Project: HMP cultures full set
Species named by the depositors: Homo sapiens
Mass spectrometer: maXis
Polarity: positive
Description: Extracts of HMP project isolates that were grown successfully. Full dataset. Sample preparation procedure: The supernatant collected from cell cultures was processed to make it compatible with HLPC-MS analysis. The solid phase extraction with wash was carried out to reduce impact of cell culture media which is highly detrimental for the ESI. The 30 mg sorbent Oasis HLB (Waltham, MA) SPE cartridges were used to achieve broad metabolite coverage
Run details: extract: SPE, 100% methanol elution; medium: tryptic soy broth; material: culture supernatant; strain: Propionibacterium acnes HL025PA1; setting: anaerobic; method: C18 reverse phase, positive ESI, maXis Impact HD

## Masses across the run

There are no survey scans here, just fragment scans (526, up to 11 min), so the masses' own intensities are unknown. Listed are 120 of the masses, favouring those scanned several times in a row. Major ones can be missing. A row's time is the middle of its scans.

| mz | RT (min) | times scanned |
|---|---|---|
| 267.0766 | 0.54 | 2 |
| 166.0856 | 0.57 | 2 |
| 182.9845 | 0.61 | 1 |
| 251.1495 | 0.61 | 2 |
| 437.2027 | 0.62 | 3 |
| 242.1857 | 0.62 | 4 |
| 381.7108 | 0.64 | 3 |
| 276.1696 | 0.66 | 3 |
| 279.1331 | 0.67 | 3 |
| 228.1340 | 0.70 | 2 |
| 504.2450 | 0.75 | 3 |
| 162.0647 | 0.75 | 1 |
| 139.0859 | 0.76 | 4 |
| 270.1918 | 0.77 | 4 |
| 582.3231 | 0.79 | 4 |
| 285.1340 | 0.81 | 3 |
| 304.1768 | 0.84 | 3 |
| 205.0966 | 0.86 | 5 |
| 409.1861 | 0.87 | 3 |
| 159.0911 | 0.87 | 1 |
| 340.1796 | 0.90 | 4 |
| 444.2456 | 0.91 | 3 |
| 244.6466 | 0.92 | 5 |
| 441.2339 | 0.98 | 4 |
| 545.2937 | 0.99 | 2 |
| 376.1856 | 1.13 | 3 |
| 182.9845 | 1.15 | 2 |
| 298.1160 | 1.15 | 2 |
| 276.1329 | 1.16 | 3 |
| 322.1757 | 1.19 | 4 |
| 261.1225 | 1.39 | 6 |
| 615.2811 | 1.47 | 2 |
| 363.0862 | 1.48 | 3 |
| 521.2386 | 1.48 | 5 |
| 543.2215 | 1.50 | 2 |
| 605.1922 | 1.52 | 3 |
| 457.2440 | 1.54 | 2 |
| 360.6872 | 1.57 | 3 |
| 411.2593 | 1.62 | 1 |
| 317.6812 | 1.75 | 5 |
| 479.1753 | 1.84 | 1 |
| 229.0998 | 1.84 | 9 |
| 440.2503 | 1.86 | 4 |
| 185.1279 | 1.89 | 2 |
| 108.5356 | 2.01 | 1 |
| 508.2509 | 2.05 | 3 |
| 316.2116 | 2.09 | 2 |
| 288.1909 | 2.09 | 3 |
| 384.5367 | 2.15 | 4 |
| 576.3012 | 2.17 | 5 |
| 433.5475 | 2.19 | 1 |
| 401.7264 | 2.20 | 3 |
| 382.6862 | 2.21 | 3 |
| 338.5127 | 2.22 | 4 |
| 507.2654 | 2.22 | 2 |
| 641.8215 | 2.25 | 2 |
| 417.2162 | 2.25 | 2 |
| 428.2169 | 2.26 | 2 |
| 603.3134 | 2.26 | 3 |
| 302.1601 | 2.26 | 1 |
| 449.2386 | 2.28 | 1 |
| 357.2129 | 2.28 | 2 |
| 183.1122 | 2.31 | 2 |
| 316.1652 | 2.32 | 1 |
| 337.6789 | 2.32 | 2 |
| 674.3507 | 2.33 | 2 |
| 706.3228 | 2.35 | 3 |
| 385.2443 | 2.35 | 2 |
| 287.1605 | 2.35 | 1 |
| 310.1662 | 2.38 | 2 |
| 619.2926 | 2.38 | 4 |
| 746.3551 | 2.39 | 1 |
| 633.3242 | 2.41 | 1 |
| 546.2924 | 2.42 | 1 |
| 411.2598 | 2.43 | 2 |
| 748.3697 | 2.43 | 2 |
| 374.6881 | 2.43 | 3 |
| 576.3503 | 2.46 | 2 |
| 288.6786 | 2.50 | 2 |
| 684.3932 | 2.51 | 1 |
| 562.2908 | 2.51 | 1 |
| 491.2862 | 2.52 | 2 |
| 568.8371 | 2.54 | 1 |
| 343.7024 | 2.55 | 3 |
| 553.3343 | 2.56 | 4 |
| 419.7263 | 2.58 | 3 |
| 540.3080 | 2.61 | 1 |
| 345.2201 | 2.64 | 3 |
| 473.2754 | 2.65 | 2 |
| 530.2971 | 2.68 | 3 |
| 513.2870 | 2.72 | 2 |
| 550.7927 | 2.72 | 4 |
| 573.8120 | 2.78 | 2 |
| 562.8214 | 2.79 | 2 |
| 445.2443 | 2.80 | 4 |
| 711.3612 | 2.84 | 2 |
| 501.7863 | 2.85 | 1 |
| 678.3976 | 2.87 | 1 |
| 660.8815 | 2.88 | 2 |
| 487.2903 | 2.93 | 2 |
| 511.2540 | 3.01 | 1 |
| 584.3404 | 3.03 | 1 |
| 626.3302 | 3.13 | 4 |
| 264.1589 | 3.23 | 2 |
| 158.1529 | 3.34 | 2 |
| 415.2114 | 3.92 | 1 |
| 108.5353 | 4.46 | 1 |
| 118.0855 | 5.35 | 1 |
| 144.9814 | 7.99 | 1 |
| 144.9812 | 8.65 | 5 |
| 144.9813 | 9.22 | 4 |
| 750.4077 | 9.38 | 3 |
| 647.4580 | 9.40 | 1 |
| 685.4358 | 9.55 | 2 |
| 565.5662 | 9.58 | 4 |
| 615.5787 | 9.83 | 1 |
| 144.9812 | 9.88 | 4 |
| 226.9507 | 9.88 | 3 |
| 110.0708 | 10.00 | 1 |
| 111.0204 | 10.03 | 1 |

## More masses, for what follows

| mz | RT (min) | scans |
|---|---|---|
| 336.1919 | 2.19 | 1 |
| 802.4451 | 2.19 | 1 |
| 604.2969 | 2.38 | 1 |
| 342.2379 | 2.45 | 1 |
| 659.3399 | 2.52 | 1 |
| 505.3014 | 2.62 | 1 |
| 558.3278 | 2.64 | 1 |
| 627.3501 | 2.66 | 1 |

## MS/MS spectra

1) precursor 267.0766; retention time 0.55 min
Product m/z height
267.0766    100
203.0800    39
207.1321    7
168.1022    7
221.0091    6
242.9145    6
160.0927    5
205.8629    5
Tentatively Cyclo(L-Pro-OMet), C[S+]([O-])CCC1NC(=O)C2CCCN2C1=O or a related isomer (C10H16N2O3S, [M+Na]+). (p = 0.57). Class: Carboxylic acids and derivatives. This ion alone may not settle the call.
Assigned peaks: 267.0766 precursor; 203.0800 C9H12N2NaO2+; 168.1022 C9H14NO2+

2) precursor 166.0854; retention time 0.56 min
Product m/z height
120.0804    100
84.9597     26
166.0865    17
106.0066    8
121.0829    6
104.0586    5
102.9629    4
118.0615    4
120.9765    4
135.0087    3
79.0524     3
[M+H]+ of C9H11NO2, probably Phenylalanine, NC(Cc1ccccc1)C(=O)O. A better scan would help confirm this. (p = 0.75).
Assigned peaks: 166.0865 precursor; 120.0804 C8H10N+ phenylalanine immonium
Structure candidates for C9H11NO2 [M+H]+, most likely first: Phenylalanine, NC(Cc1ccccc1)C(=O)O 0.75; other 0.25

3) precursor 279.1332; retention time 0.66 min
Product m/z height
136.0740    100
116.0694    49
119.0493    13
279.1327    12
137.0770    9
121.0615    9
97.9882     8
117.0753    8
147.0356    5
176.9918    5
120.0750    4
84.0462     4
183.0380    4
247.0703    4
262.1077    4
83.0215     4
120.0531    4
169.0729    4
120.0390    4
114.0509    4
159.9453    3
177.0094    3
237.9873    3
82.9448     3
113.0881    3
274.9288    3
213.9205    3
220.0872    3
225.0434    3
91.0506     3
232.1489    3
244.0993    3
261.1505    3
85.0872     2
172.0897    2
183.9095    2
[M+H]+ of C14H18N2O4; probably tyrosyl-proline, NC(Cc1ccc(O)cc1)C(=O)N1CCCC1C(=O)O or a near isomer.

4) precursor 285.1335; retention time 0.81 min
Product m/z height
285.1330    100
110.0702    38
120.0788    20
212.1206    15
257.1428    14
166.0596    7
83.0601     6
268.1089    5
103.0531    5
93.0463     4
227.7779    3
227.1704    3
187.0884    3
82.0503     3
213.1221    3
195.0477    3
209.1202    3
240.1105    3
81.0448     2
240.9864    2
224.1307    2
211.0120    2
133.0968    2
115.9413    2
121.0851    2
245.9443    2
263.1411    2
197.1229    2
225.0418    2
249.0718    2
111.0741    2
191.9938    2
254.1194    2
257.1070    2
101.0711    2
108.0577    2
Tentatively CYCLO(-HIS-PHE), O=C1NC(Cc2cnc[nH]2)C(=O)NC1Cc1ccccc1 or a related isomer (C15H16N4O2, [M+H]+). (p = 0.67). Class: Carboxylic acids and derivatives.
Assigned peaks: 285.1330 precursor; 268.1089 C15H14N3O2+; 166.0596 C7H8N3O2+; 110.0702 C5H8N3+; 103.0531 C8H7+; 101.0711 C4H9N2O+; 83.0601 C4H7N2+; 81.0448 C4H5N2+

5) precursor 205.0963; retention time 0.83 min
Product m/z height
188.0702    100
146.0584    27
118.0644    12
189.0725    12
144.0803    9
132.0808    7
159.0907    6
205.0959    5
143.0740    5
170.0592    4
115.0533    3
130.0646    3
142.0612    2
Neutral formula C11H12N2O2 ([M+H]+); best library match Tryptophan, SMILES NC(Cc1c[nH]c2ccccc12)C(=O)O. The isomer O=C(O)CNCc1c[nH]c2ccccc12 fits about as well.
Assigned peaks: 205.0959 precursor; 188.0702 C11H10NO2+; 170.0592 C11H8NO+; 159.0907 C10H11N2+; 146.0584 C9H8NO+; 144.0803 C10H10N+; 132.0808 C9H10N+; 130.0646 C9H8N+; 118.0644 C8H8N+; 115.0533 C9H7+

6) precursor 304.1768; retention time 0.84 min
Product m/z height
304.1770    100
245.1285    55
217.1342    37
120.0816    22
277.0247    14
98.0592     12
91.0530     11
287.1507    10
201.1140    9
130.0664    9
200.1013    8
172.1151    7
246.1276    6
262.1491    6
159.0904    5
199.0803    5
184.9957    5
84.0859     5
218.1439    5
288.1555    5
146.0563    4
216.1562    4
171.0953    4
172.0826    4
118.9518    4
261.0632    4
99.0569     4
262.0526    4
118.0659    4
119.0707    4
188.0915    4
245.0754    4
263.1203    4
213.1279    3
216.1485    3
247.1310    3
[M+H]+ of C15H21N5O2; probably N=C(N)NCCCC1NC(=O)C(Cc2ccccc2)NC1=O or a near isomer. (p = 0.73). Class: Carboxylic acids and derivatives.
Assigned peaks: 304.1770 precursor; 287.1507 C15H19N4O2+; 245.1285 C14H17N2O2+; 217.1342 C13H17N2O+; 216.1485 C13H18N3+; 188.0915 C9H10N5+; 172.0826 C5H10N5O2+; 159.0904 C10H11N2+; 120.0816 C8H10N+; 118.0659 C8H8N+; 98.0592 C5H8NO+; 91.0530 C7H7+

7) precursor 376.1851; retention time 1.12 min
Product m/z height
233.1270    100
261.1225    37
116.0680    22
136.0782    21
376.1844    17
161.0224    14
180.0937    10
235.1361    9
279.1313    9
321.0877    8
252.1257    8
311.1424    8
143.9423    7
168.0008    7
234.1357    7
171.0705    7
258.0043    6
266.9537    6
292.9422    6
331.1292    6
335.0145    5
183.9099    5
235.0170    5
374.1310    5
[M+H]+ of C19H25N3O5; probably Pro-Tyr-Pro, O=C(NC(Cc1ccc(O)cc1)C(=O)N1CCCC1C(=O)O)C1CCCN1 or a near isomer. (p = 0.70).
Assigned peaks: 376.1844 precursor; 331.1292 C17H19N2O5+; 279.1313 C14H19N2O4+; 261.1225 C14H17N2O3+; 233.1270 C13H17N2O2+; 161.0224 C9H5O3+

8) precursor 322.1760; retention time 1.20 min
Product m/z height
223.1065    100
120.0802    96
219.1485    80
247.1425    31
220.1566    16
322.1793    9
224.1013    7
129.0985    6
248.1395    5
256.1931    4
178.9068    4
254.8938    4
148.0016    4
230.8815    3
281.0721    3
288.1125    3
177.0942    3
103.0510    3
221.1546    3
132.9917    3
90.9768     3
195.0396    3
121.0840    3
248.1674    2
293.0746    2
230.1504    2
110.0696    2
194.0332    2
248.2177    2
[M+H]+ of C16H23N3O4; probably Val-Phe-Gly, CC(C)C(N)C(=O)NC(Cc1ccccc1)C(=O)NCC(=O)O or a near isomer. (p = 0.77). Class: Polypeptides.
Assigned peaks: 248.1395 C13H18N3O2+; 247.1425 C14H19N2O2+; 224.1013 C10H14N3O3+; 223.1065 C11H15N2O3+; 220.1566 C13H20N2O+•; 219.1485 C13H19N2O+; 120.0802 C8H10N+

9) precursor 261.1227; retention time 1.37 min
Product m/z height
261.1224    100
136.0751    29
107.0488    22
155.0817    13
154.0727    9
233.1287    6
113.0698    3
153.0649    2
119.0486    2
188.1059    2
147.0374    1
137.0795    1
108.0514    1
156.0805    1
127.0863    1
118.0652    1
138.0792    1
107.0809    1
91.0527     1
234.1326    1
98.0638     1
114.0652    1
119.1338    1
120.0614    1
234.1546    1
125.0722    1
Formula C14H16N2O3, ion [M+H]+. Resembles cyclo(tyrosyl-prolyl) (O=C1C(Cc2ccc(O)cc2)N=C(O)C2CCCN12) but not peak for peak; possibly an isomer.
Assigned peaks: 261.1224 precursor; 233.1287 C13H17N2O2+; 188.1059 C12H14NO+; 155.0817 C7H11N2O2+; 154.0727 C7H10N2O2+•; 153.0649 C7H9N2O2+; 136.0751 C8H10NO+; 127.0863 C6H11N2O+; 119.0486 C8H7O+; 118.0652 C8H8N+; 113.0698 C5H9N2O+; 107.0488 C7H7O+

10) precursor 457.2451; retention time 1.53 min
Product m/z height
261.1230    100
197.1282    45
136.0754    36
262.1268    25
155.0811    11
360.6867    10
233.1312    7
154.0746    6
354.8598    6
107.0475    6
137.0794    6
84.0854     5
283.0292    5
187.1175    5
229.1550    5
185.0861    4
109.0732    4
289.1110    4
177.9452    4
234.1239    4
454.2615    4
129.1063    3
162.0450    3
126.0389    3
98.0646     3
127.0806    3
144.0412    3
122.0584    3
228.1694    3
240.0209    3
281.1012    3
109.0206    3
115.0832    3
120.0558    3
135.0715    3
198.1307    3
Tentatively Mabetailiamide, CC(C)C1NC(=O)C2CCCN2C(=O)C(Cc2ccc(O)cc2)NC(=O)C2CCCN2C1=O or a related isomer (C24H32N4O5, [M+H]+). (p = 0.56).
Assigned peaks: 261.1230 C14H17N2O3+; 233.1312 C18H17+; 229.1550 C11H21N2O3+; 197.1282 C10H17N2O2+; 187.1175 C7H15N4O2+; 155.0811 C7H11N2O2+; 136.0754 C8H10NO+

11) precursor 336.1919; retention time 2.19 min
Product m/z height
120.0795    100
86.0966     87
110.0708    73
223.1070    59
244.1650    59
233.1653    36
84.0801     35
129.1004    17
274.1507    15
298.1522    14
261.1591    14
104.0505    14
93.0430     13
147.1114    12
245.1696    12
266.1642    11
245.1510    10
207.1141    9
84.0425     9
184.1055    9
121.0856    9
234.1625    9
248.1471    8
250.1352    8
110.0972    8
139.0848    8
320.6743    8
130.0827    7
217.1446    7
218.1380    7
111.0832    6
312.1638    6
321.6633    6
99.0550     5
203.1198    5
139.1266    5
Tentatively Leu-Phe-Gly, CC(C)CC(N)C(=O)NC(Cc1ccccc1)C(=O)NCC(=O)O or a related isomer (C17H25N3O4, [M+H]+). (p = 0.52). Class: Polypeptides. A better scan would help confirm this.
Assigned peaks: 261.1591 C15H21N2O2+; 244.1650 C11H22N3O3+; 233.1653 C14H21N2O+; 223.1070 C11H15N2O3+; 218.1380 C10H20NO4+; 147.1114 C6H15N2O2+; 120.0795 C8H10N+; 110.0972 C7H12N+; 110.0708 C5H8N3+; 99.0550 C4H7N2O+; 86.0966 C5H12N+; 84.0801 C5H10N+
Structure candidates for C17H25N3O4 [M+H]+, most likely first: Leu-Phe-Gly, CC(C)CC(N)C(=O)NC(Cc1ccccc1)C(=O)NCC(=O)O 0.31; Ile-Phe-Gly, CCC(C)C(N)C(=O)NC(Cc1ccccc1)C(=O)NCC(=O)O 0.05; other 0.64

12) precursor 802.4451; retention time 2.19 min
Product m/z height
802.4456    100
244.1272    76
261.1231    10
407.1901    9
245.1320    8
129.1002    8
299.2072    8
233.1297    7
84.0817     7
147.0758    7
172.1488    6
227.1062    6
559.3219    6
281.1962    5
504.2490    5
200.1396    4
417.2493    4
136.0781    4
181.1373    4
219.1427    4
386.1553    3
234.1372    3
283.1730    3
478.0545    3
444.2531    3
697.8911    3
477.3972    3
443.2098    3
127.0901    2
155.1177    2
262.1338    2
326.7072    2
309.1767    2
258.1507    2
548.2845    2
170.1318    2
Tentatively CC(NC(=O)C(N)CCCCN)C(=O)NC(C(=O)N1CCCC1C(=O)NC(Cc1ccc(O)cc1)C(=O)N1CCCC1C(=O)NC(CCC(N)=O)C(=O)O)C(C)C or a related isomer (C38H59N9O10, [M+H]+). (p = 0.53).
Assigned peaks: 802.4456 precursor; 299.2072 C14H27N4O3+; 261.1231 C14H17N2O3+; 227.1062 C15H15O2+; 200.1396 C9H18N3O2+; 147.0758 C5H11N2O3+; 84.0817 C5H10N+

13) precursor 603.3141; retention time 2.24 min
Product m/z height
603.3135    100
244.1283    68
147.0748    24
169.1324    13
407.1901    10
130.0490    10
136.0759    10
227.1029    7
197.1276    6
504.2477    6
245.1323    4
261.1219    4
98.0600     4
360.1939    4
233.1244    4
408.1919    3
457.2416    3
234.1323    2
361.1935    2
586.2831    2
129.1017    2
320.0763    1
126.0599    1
[M+H]+ of C29H42N6O8; probably CC(C)C(N)C(=O)N1CCCC1C(=O)NC(Cc1ccc(O)cc1)C(=O)N1CCCC1C(=O)NC(CCC(N)=O)C(=O)O or a near isomer. (p = 0.76). Class: Polypeptides.
Assigned peaks: 603.3135 precursor; 360.1939 C24H26NO2+; 261.1219 C14H17N2O3+; 244.1283 C10H18N3O4+; 233.1244 C8H17N4O4+; 197.1276 C10H17N2O2+; 169.1324 C9H17N2O+; 136.0759 C8H10NO+; 130.0490 C5H8NO3+; 98.0600 C5H8NO+

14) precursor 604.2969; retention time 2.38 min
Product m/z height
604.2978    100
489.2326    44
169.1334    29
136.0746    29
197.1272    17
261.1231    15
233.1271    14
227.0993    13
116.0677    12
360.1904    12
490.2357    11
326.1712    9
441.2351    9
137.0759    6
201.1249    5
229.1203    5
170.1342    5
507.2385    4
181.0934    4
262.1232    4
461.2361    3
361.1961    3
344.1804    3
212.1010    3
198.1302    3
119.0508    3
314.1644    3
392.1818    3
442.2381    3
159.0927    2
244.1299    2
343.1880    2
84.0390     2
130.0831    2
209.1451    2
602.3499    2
[M+H]+ of C29H41N5O9; probably beta-casochemotide-1, CC(C)C(NC(=O)C1CCCN1C(=O)C(N)Cc1ccc(O)cc1)C(=O)NC(CCC(=O)O)C(=O)N1CCCC1C(=O)O or a near isomer. (p = 0.76). Class: Polypeptides.
Assigned peaks: 604.2978 precursor; 489.2326 C24H33N4O7+; 461.2361 C23H33N4O6+; 360.1904 C19H26N3O4+; 344.1804 C15H26N3O6+; 326.1712 C15H24N3O5+; 262.1232 C18H16NO+; 261.1231 C14H17N2O3+; 233.1271 C13H17N2O2+; 212.1010 C9H14N3O3+; 201.1249 C12H15N3+•; 197.1272 C10H17N2O2+; 181.0934 C4H13N4O4+; 169.1334 C9H17N2O+; 136.0746 C8H10NO+

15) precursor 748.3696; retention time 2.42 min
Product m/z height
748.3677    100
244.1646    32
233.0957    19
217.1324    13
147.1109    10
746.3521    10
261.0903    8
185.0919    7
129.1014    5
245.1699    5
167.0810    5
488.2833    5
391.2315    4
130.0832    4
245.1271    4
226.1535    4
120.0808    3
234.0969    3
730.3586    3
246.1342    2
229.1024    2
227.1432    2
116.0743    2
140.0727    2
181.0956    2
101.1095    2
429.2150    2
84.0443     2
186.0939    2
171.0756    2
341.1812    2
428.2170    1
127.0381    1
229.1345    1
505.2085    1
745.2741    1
Tentatively CSCCC(NC(=O)C(N)CCC(=O)O)C(=O)N1CCCC1C(=O)NC(Cc1ccccc1)C(=O)N1CCCC1C(=O)NC(CCCCN)C(=O)O or a related isomer (C35H53N7O9S, [M+H]+). (p = 0.69). Class: Polypeptides.
Assigned peaks: 748.3677 precursor; 730.3586 C35H52N7O8S+; 245.1271 C14H17N2O2+; 244.1646 C11H22N3O3+; 227.1432 C16H19O+; 226.1535 C11H20N3O2+; 217.1324 C13H17N2O+; 185.0919 C8H13N2O3+; 171.0756 C7H11N2O3+; 167.0810 C8H11N2O2+; 129.1014 C6H13N2O+; 127.0381 C6H7O3+; 120.0808 C8H10N+; 84.0443 C4H6NO+

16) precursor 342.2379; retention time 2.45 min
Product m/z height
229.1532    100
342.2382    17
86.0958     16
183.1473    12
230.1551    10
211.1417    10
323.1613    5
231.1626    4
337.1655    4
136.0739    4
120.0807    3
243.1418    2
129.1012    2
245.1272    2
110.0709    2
[M+H]+ of C17H31N3O4: diprotin A, CCC(C)C(N)C(=O)N1CCCC1C(=O)NC(C(=O)O)C(C)CC, or an isomer much like it. (p = 0.95). Class: Carboxylic acids and derivatives.
Assigned peaks: 342.2382 precursor; 229.1532 C11H21N2O3+; 183.1473 C10H19N2O+; 86.0958 C5H12N+
Structure candidates for C17H31N3O4 [M+H]+, most likely first: diprotin A, CCC(C)C(N)C(=O)N1CCCC1C(=O)NC(C(=O)O)C(C)CC 0.19; Leu-Pro-Ile, CCC(C)C(NC(=O)C1CCCN1C(=O)C(N)CC(C)C)C(=O)O 0.07; Ile-Pro-Leu, CCC(C)C(N)C(=O)N1CCCC1C(=O)NC(CC(C)C)C(=O)O 0.06; Leu-Pro-Leu, CC(C)CC(N)C(=O)N1CCCC1C(=O)NC(CC(C)C)C(=O)O 0.05; other 0.63

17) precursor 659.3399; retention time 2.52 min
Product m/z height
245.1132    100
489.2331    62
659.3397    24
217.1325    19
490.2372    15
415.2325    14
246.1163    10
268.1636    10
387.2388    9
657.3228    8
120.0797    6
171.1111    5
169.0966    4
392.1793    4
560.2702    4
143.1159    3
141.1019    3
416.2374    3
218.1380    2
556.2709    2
[M+H]+ of C32H46N6O9; probably CC(NC(=O)C(N)C(C)C)C(=O)N1CCCC1C(=O)NC(Cc1ccccc1)C(=O)N1CCCC1C(=O)NC(CCC(=O)O)C(=O)O or a near isomer. (p = 0.79). Class: Carboxylic acids and derivatives.
Assigned peaks: 659.3397 precursor; 268.1636 C13H22N3O3+; 217.1325 C13H17N2O+; 169.0966 C8H13N2O2+; 120.0797 C8H10N+

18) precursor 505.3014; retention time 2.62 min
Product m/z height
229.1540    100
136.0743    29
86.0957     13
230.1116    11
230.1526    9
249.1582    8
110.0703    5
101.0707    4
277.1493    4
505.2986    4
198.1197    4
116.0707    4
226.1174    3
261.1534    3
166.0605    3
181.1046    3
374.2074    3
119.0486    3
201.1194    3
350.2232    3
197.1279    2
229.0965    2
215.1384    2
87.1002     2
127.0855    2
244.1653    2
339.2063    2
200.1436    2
Tentatively CCC(C)C(NC(=O)C1CCCN1C(=O)C(NC(=O)C(N)Cc1ccc(O)cc1)C(C)CC)C(=O)O or a related isomer (C26H40N4O6, [M+H]+). (p = 0.52).
Assigned peaks: 505.2986 precursor; 277.1493 C10H21N4O5+; 249.1582 C14H21N2O2+; 230.1526 C15H20NO+; 230.1116 C9H16N3O4+; 229.1540 C11H21N2O3+; 136.0743 C8H10NO+; 110.0703 C5H8N3+; 101.0707 C4H9N2O+; 86.0957 C5H12N+
Structure candidates for C26H40N4O6 [M+H]+, most likely first: CCC(C)C(NC(=O)C1CCCN1C(=O)C(NC(=O)C(N)Cc1ccc(O)cc1)C(C)CC)C(=O)O 0.38; CCC(C)C(NC(=O)C1CCCN1C(=O)C(CC(C)C)NC(=O)C(N)Cc1ccc(O)cc1)C(=O)O (in silico) 0.03; CCC(C)C(NC(=O)C(N)Cc1ccc(O)cc1)C(=O)N1CCCC1C(=O)NC(CC(C)C)C(=O)O (in silico) 0.03; other 0.56

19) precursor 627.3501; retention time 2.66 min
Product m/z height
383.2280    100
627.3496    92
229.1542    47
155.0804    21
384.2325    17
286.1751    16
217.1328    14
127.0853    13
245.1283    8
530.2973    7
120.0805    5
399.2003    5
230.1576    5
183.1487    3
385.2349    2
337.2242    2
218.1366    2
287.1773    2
[M+H]+ of C32H46N6O7; probably Isoleucine, L-prolyl-phenylalanyl-prolylglycyl-prolyl-, CCC(C)C(NC(=O)C1CCCN1C(=O)CNC(=O)C1CCCN1C(=O)C(Cc1ccccc1)NC(=O)C1CCCN1)C(=O)O or a near isomer. (p = 0.71). Class: Polypeptides.
Assigned peaks: 627.3496 precursor; 530.2973 C27H40N5O6+; 383.2280 C18H31N4O5+; 286.1751 C13H24N3O4+; 245.1283 C14H17N2O2+; 229.1542 C11H21N2O3+; 217.1328 C13H17N2O+; 155.0804 C7H11N2O2+; 127.0853 C6H11N2O+; 120.0805 C8H10N+

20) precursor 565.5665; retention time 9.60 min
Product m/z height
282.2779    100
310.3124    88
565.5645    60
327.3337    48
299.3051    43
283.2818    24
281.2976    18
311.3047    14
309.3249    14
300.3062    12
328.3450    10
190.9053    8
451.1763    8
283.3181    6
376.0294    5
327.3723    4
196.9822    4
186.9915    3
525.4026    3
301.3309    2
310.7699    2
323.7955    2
[M+H]+ of C36H72N2O2; probably N-[2-(hexadecanoylamino)ethyl]octadecanamide, CCCCCCCCCCCCCCCCCC(=O)NCCNC(=O)CCCCCCCCCCCCCCC or a near isomer. (p = 0.74). Class: Fatty Acyls. A better scan would help confirm this.
Assigned peaks: 565.5645 precursor; 327.3337 C20H43N2O+; 311.3047 C19H39N2O+; 309.3249 C20H41N2+; 299.3051 C18H39N2O+; 282.2779 C18H36NO+

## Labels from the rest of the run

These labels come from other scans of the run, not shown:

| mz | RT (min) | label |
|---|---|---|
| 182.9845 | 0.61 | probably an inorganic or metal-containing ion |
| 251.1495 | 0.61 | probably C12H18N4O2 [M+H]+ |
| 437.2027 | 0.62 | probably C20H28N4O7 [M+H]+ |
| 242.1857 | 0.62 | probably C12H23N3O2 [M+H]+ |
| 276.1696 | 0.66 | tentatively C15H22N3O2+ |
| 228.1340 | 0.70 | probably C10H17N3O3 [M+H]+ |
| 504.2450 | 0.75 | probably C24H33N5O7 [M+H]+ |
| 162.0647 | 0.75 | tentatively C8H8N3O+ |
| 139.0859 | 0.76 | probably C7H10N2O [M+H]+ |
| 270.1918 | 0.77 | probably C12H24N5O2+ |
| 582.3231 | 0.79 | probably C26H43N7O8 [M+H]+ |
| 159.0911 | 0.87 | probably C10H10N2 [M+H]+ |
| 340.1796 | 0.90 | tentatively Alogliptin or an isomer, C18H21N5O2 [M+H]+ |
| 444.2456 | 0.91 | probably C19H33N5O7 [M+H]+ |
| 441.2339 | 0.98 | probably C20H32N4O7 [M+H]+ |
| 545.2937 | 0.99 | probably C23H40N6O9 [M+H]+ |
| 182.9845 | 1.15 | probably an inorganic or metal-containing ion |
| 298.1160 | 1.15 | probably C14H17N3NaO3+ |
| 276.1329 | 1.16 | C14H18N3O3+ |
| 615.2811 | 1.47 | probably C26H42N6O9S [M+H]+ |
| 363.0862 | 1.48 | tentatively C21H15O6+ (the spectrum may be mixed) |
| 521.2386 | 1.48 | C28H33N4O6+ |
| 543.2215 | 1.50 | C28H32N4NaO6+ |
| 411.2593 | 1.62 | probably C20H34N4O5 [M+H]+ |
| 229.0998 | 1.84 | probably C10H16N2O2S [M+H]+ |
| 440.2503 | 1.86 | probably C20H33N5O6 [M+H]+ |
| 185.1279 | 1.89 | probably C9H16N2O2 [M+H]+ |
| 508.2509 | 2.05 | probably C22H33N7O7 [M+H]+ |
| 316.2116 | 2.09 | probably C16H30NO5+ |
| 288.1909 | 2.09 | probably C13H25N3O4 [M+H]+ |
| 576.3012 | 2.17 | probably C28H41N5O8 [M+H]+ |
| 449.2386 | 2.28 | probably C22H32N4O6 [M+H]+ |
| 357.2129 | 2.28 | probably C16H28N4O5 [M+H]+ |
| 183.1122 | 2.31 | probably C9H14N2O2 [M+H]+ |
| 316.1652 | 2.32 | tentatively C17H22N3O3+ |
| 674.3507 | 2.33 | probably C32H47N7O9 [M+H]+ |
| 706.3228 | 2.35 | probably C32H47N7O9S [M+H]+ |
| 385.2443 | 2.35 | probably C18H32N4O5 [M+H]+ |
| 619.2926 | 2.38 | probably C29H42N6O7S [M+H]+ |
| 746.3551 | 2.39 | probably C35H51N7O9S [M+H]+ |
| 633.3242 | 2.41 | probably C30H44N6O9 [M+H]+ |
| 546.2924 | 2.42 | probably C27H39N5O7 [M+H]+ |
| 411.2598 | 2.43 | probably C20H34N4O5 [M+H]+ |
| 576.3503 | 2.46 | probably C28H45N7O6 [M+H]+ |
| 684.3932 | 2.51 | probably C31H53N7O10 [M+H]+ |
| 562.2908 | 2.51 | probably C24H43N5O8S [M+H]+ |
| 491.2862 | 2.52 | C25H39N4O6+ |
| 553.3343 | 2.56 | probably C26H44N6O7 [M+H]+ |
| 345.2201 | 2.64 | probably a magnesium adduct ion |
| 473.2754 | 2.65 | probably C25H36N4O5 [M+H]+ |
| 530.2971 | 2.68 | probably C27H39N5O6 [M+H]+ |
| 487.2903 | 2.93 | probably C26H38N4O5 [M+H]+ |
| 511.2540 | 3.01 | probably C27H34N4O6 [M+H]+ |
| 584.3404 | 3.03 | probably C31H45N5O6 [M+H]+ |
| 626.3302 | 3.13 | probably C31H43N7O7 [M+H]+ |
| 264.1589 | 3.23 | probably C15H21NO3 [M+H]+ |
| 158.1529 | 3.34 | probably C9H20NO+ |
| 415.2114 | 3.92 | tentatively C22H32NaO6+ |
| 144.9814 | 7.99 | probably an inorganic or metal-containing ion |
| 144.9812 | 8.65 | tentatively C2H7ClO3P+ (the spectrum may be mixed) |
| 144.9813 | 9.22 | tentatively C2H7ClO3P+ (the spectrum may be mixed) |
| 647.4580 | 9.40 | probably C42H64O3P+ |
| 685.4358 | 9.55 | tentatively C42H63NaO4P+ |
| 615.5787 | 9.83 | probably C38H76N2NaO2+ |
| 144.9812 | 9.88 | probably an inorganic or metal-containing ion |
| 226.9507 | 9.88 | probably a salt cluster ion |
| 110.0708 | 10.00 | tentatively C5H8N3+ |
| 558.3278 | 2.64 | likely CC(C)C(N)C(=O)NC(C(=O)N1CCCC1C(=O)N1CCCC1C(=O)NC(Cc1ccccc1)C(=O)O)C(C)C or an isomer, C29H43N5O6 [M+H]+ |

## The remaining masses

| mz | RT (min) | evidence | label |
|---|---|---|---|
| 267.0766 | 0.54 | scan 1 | tentatively Cyclo(L-Pro-OMet) or an isomer, C10H16N2O3S [M+Na]+ |
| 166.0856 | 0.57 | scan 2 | likely Phenylalanine, C9H11NO2 [M+H]+ |
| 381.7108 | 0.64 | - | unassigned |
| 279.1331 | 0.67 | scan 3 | likely tyrosyl-proline or an isomer, C14H18N2O4 [M+H]+ |
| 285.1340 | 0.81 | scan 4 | tentatively CYCLO(-HIS-PHE) or an isomer, C15H16N4O2 [M+H]+ |
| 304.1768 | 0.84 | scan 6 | likely N=C(N)NCCCC1NC(=O)C(Cc2ccccc2)NC1=O or an isomer, C15H21N5O2 [M+H]+ |
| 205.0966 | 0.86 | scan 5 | putatively Tryptophan or an isomer, C11H12N2O2 [M+H]+ |
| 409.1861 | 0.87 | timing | probably [2M+H]+ of the molecule that gives 205.0966 (putatively Tryptophan or an isomer) |
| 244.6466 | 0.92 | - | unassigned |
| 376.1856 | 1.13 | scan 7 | likely Pro-Tyr-Pro or an isomer, C19H25N3O5 [M+H]+ |
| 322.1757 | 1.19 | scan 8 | likely Val-Phe-Gly or an isomer, C16H23N3O4 [M+H]+ |
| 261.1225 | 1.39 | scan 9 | tentatively cyclo(tyrosyl-prolyl) or an isomer, C14H16N2O3 [M+H]+ |
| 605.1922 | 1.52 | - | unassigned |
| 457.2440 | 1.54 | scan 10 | tentatively Mabetailiamide or an isomer, C24H32N4O5 [M+H]+ |
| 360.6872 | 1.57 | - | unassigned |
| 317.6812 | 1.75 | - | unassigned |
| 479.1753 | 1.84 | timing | probably [2M+Na]+ of the molecule that gives 229.0998 (C10H16N2O2S) |
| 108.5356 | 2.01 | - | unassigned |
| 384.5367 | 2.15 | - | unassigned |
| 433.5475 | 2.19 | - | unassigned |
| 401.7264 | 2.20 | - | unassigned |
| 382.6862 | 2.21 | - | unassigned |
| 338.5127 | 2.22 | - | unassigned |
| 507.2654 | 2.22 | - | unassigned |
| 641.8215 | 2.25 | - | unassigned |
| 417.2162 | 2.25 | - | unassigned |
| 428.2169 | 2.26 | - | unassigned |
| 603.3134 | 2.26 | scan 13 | likely CC(C)C(N)C(=O)N1CCCC1C(=O)NC(Cc1ccc(O)cc1)C(=O)N1CCCC1C(=O)NC(CCC(N)=O)C(=O)O or an isomer, C29H42N6O8 [M+H]+ |
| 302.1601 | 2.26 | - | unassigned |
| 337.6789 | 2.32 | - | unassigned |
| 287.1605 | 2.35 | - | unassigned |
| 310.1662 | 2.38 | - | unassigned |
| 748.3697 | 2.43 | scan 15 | tentatively CSCCC(NC(=O)C(N)CCC(=O)O)C(=O)N1CCCC1C(=O)NC(Cc1ccccc1)C(=O)N1CCCC1C(=O)NC(CCCCN)C(=O)O or an isomer, C35H53N7O9S [M+H]+ |
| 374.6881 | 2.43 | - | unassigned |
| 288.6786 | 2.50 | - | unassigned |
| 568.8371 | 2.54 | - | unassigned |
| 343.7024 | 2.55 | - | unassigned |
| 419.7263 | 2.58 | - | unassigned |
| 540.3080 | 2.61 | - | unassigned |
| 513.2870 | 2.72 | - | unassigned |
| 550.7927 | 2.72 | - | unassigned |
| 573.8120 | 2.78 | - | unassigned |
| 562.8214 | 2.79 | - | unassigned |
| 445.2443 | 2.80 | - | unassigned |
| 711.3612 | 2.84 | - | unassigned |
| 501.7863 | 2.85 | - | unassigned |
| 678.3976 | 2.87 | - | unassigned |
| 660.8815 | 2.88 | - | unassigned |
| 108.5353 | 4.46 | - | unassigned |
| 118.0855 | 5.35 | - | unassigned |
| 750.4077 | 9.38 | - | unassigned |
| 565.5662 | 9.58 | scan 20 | likely N-[2-(hexadecanoylamino)ethyl]octadecanamide or an isomer, C36H72N2O2 [M+H]+, usually a lab contaminant |
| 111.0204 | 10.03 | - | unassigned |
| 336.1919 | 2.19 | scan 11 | tentatively Leu-Phe-Gly or an isomer, C17H25N3O4 [M+H]+ |
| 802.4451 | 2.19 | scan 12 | tentatively CC(NC(=O)C(N)CCCCN)C(=O)NC(C(=O)N1CCCC1C(=O)NC(Cc1ccc(O)cc1)C(=O)N1CCCC1C(=O)NC(CCC(N)=O)C(=O)O)C(C)C or an isomer, C38H59N9O10 [M+H]+ |
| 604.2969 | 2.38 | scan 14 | likely beta-casochemotide-1 or an isomer, C29H41N5O9 [M+H]+ |
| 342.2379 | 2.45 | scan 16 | diprotin A or an isomer, C17H31N3O4 [M+H]+ |
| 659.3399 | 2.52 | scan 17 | likely CC(NC(=O)C(N)C(C)C)C(=O)N1CCCC1C(=O)NC(Cc1ccccc1)C(=O)N1CCCC1C(=O)NC(CCC(=O)O)C(=O)O or an isomer, C32H46N6O9 [M+H]+ |
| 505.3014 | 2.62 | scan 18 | tentatively CCC(C)C(NC(=O)C1CCCN1C(=O)C(NC(=O)C(N)Cc1ccc(O)cc1)C(C)CC)C(=O)O or an isomer, C26H40N4O6 [M+H]+ |
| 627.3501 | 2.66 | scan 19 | likely Isoleucine, L-prolyl-phenylalanyl-prolylglycyl-prolyl- or an isomer, C32H46N6O7 [M+H]+ |

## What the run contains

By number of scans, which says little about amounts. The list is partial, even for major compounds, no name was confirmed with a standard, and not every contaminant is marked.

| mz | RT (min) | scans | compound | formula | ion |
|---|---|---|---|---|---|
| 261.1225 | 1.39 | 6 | tentatively cyclo(tyrosyl-prolyl) or an isomer | C14H16N2O3 | [M+H]+ |
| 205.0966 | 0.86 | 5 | putatively Tryptophan or an isomer | C11H12N2O2 | [M+H]+ |
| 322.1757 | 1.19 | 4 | likely Val-Phe-Gly or an isomer | C16H23N3O4 | [M+H]+ |
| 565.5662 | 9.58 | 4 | likely N-[2-(hexadecanoylamino)ethyl]octadecanamide or an isomer, usually a lab contaminant | C36H72N2O2 | [M+H]+ |
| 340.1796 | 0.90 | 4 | tentatively Alogliptin or an isomer | C18H21N5O2 | [M+H]+ |
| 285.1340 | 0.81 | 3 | tentatively CYCLO(-HIS-PHE) or an isomer | C15H16N4O2 | [M+H]+ |
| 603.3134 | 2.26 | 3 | likely CC(C)C(N)C(=O)N1CCCC1C(=O)NC(Cc1ccc(O)cc1)C(=O)N1CCCC1C(=O)NC(CCC(N)=O)C(=O)O or an isomer | C29H42N6O8 | [M+H]+ |
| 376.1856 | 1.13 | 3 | likely Pro-Tyr-Pro or an isomer | C19H25N3O5 | [M+H]+ |
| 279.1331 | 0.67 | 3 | likely tyrosyl-proline or an isomer | C14H18N2O4 | [M+H]+ |
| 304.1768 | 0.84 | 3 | likely N=C(N)NCCCC1NC(=O)C(Cc2ccccc2)NC1=O or an isomer | C15H21N5O2 | [M+H]+ |
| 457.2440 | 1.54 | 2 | tentatively Mabetailiamide or an isomer | C24H32N4O5 | [M+H]+ |
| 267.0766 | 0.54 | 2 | tentatively Cyclo(L-Pro-OMet) or an isomer | C10H16N2O3S | [M+Na]+ |
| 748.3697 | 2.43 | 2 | tentatively CSCCC(NC(=O)C(N)CCC(=O)O)C(=O)N1CCCC1C(=O)NC(Cc1ccccc1)C(=O)N1CCCC1C(=O)NC(CCCCN)C(=O)O or an isomer | C35H53N7O9S | [M+H]+ |
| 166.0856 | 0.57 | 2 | likely Phenylalanine | C9H11NO2 | [M+H]+ |
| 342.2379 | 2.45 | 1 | diprotin A or an isomer | C17H31N3O4 | [M+H]+ |
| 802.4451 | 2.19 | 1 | tentatively CC(NC(=O)C(N)CCCCN)C(=O)NC(C(=O)N1CCCC1C(=O)NC(Cc1ccc(O)cc1)C(=O)N1CCCC1C(=O)NC(CCC(N)=O)C(=O)O)C(C)C or an isomer | C38H59N9O10 | [M+H]+ |
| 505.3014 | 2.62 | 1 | tentatively CCC(C)C(NC(=O)C1CCCN1C(=O)C(NC(=O)C(N)Cc1ccc(O)cc1)C(C)CC)C(=O)O or an isomer | C26H40N4O6 | [M+H]+ |
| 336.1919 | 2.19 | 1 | tentatively Leu-Phe-Gly or an isomer | C17H25N3O4 | [M+H]+ |
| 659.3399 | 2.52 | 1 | likely CC(NC(=O)C(N)C(C)C)C(=O)N1CCCC1C(=O)NC(Cc1ccccc1)C(=O)N1CCCC1C(=O)NC(CCC(=O)O)C(=O)O or an isomer | C32H46N6O9 | [M+H]+ |
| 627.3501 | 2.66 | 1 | likely Isoleucine, L-prolyl-phenylalanyl-prolylglycyl-prolyl- or an isomer | C32H46N6O7 | [M+H]+ |
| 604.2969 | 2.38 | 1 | likely beta-casochemotide-1 or an isomer | C29H41N5O9 | [M+H]+ |
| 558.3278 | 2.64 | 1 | likely CC(C)C(N)C(=O)NC(C(=O)N1CCCC1C(=O)N1CCCC1C(=O)NC(Cc1ccccc1)C(=O)O)C(C)C or an isomer | C29H43N5O6 | [M+H]+ |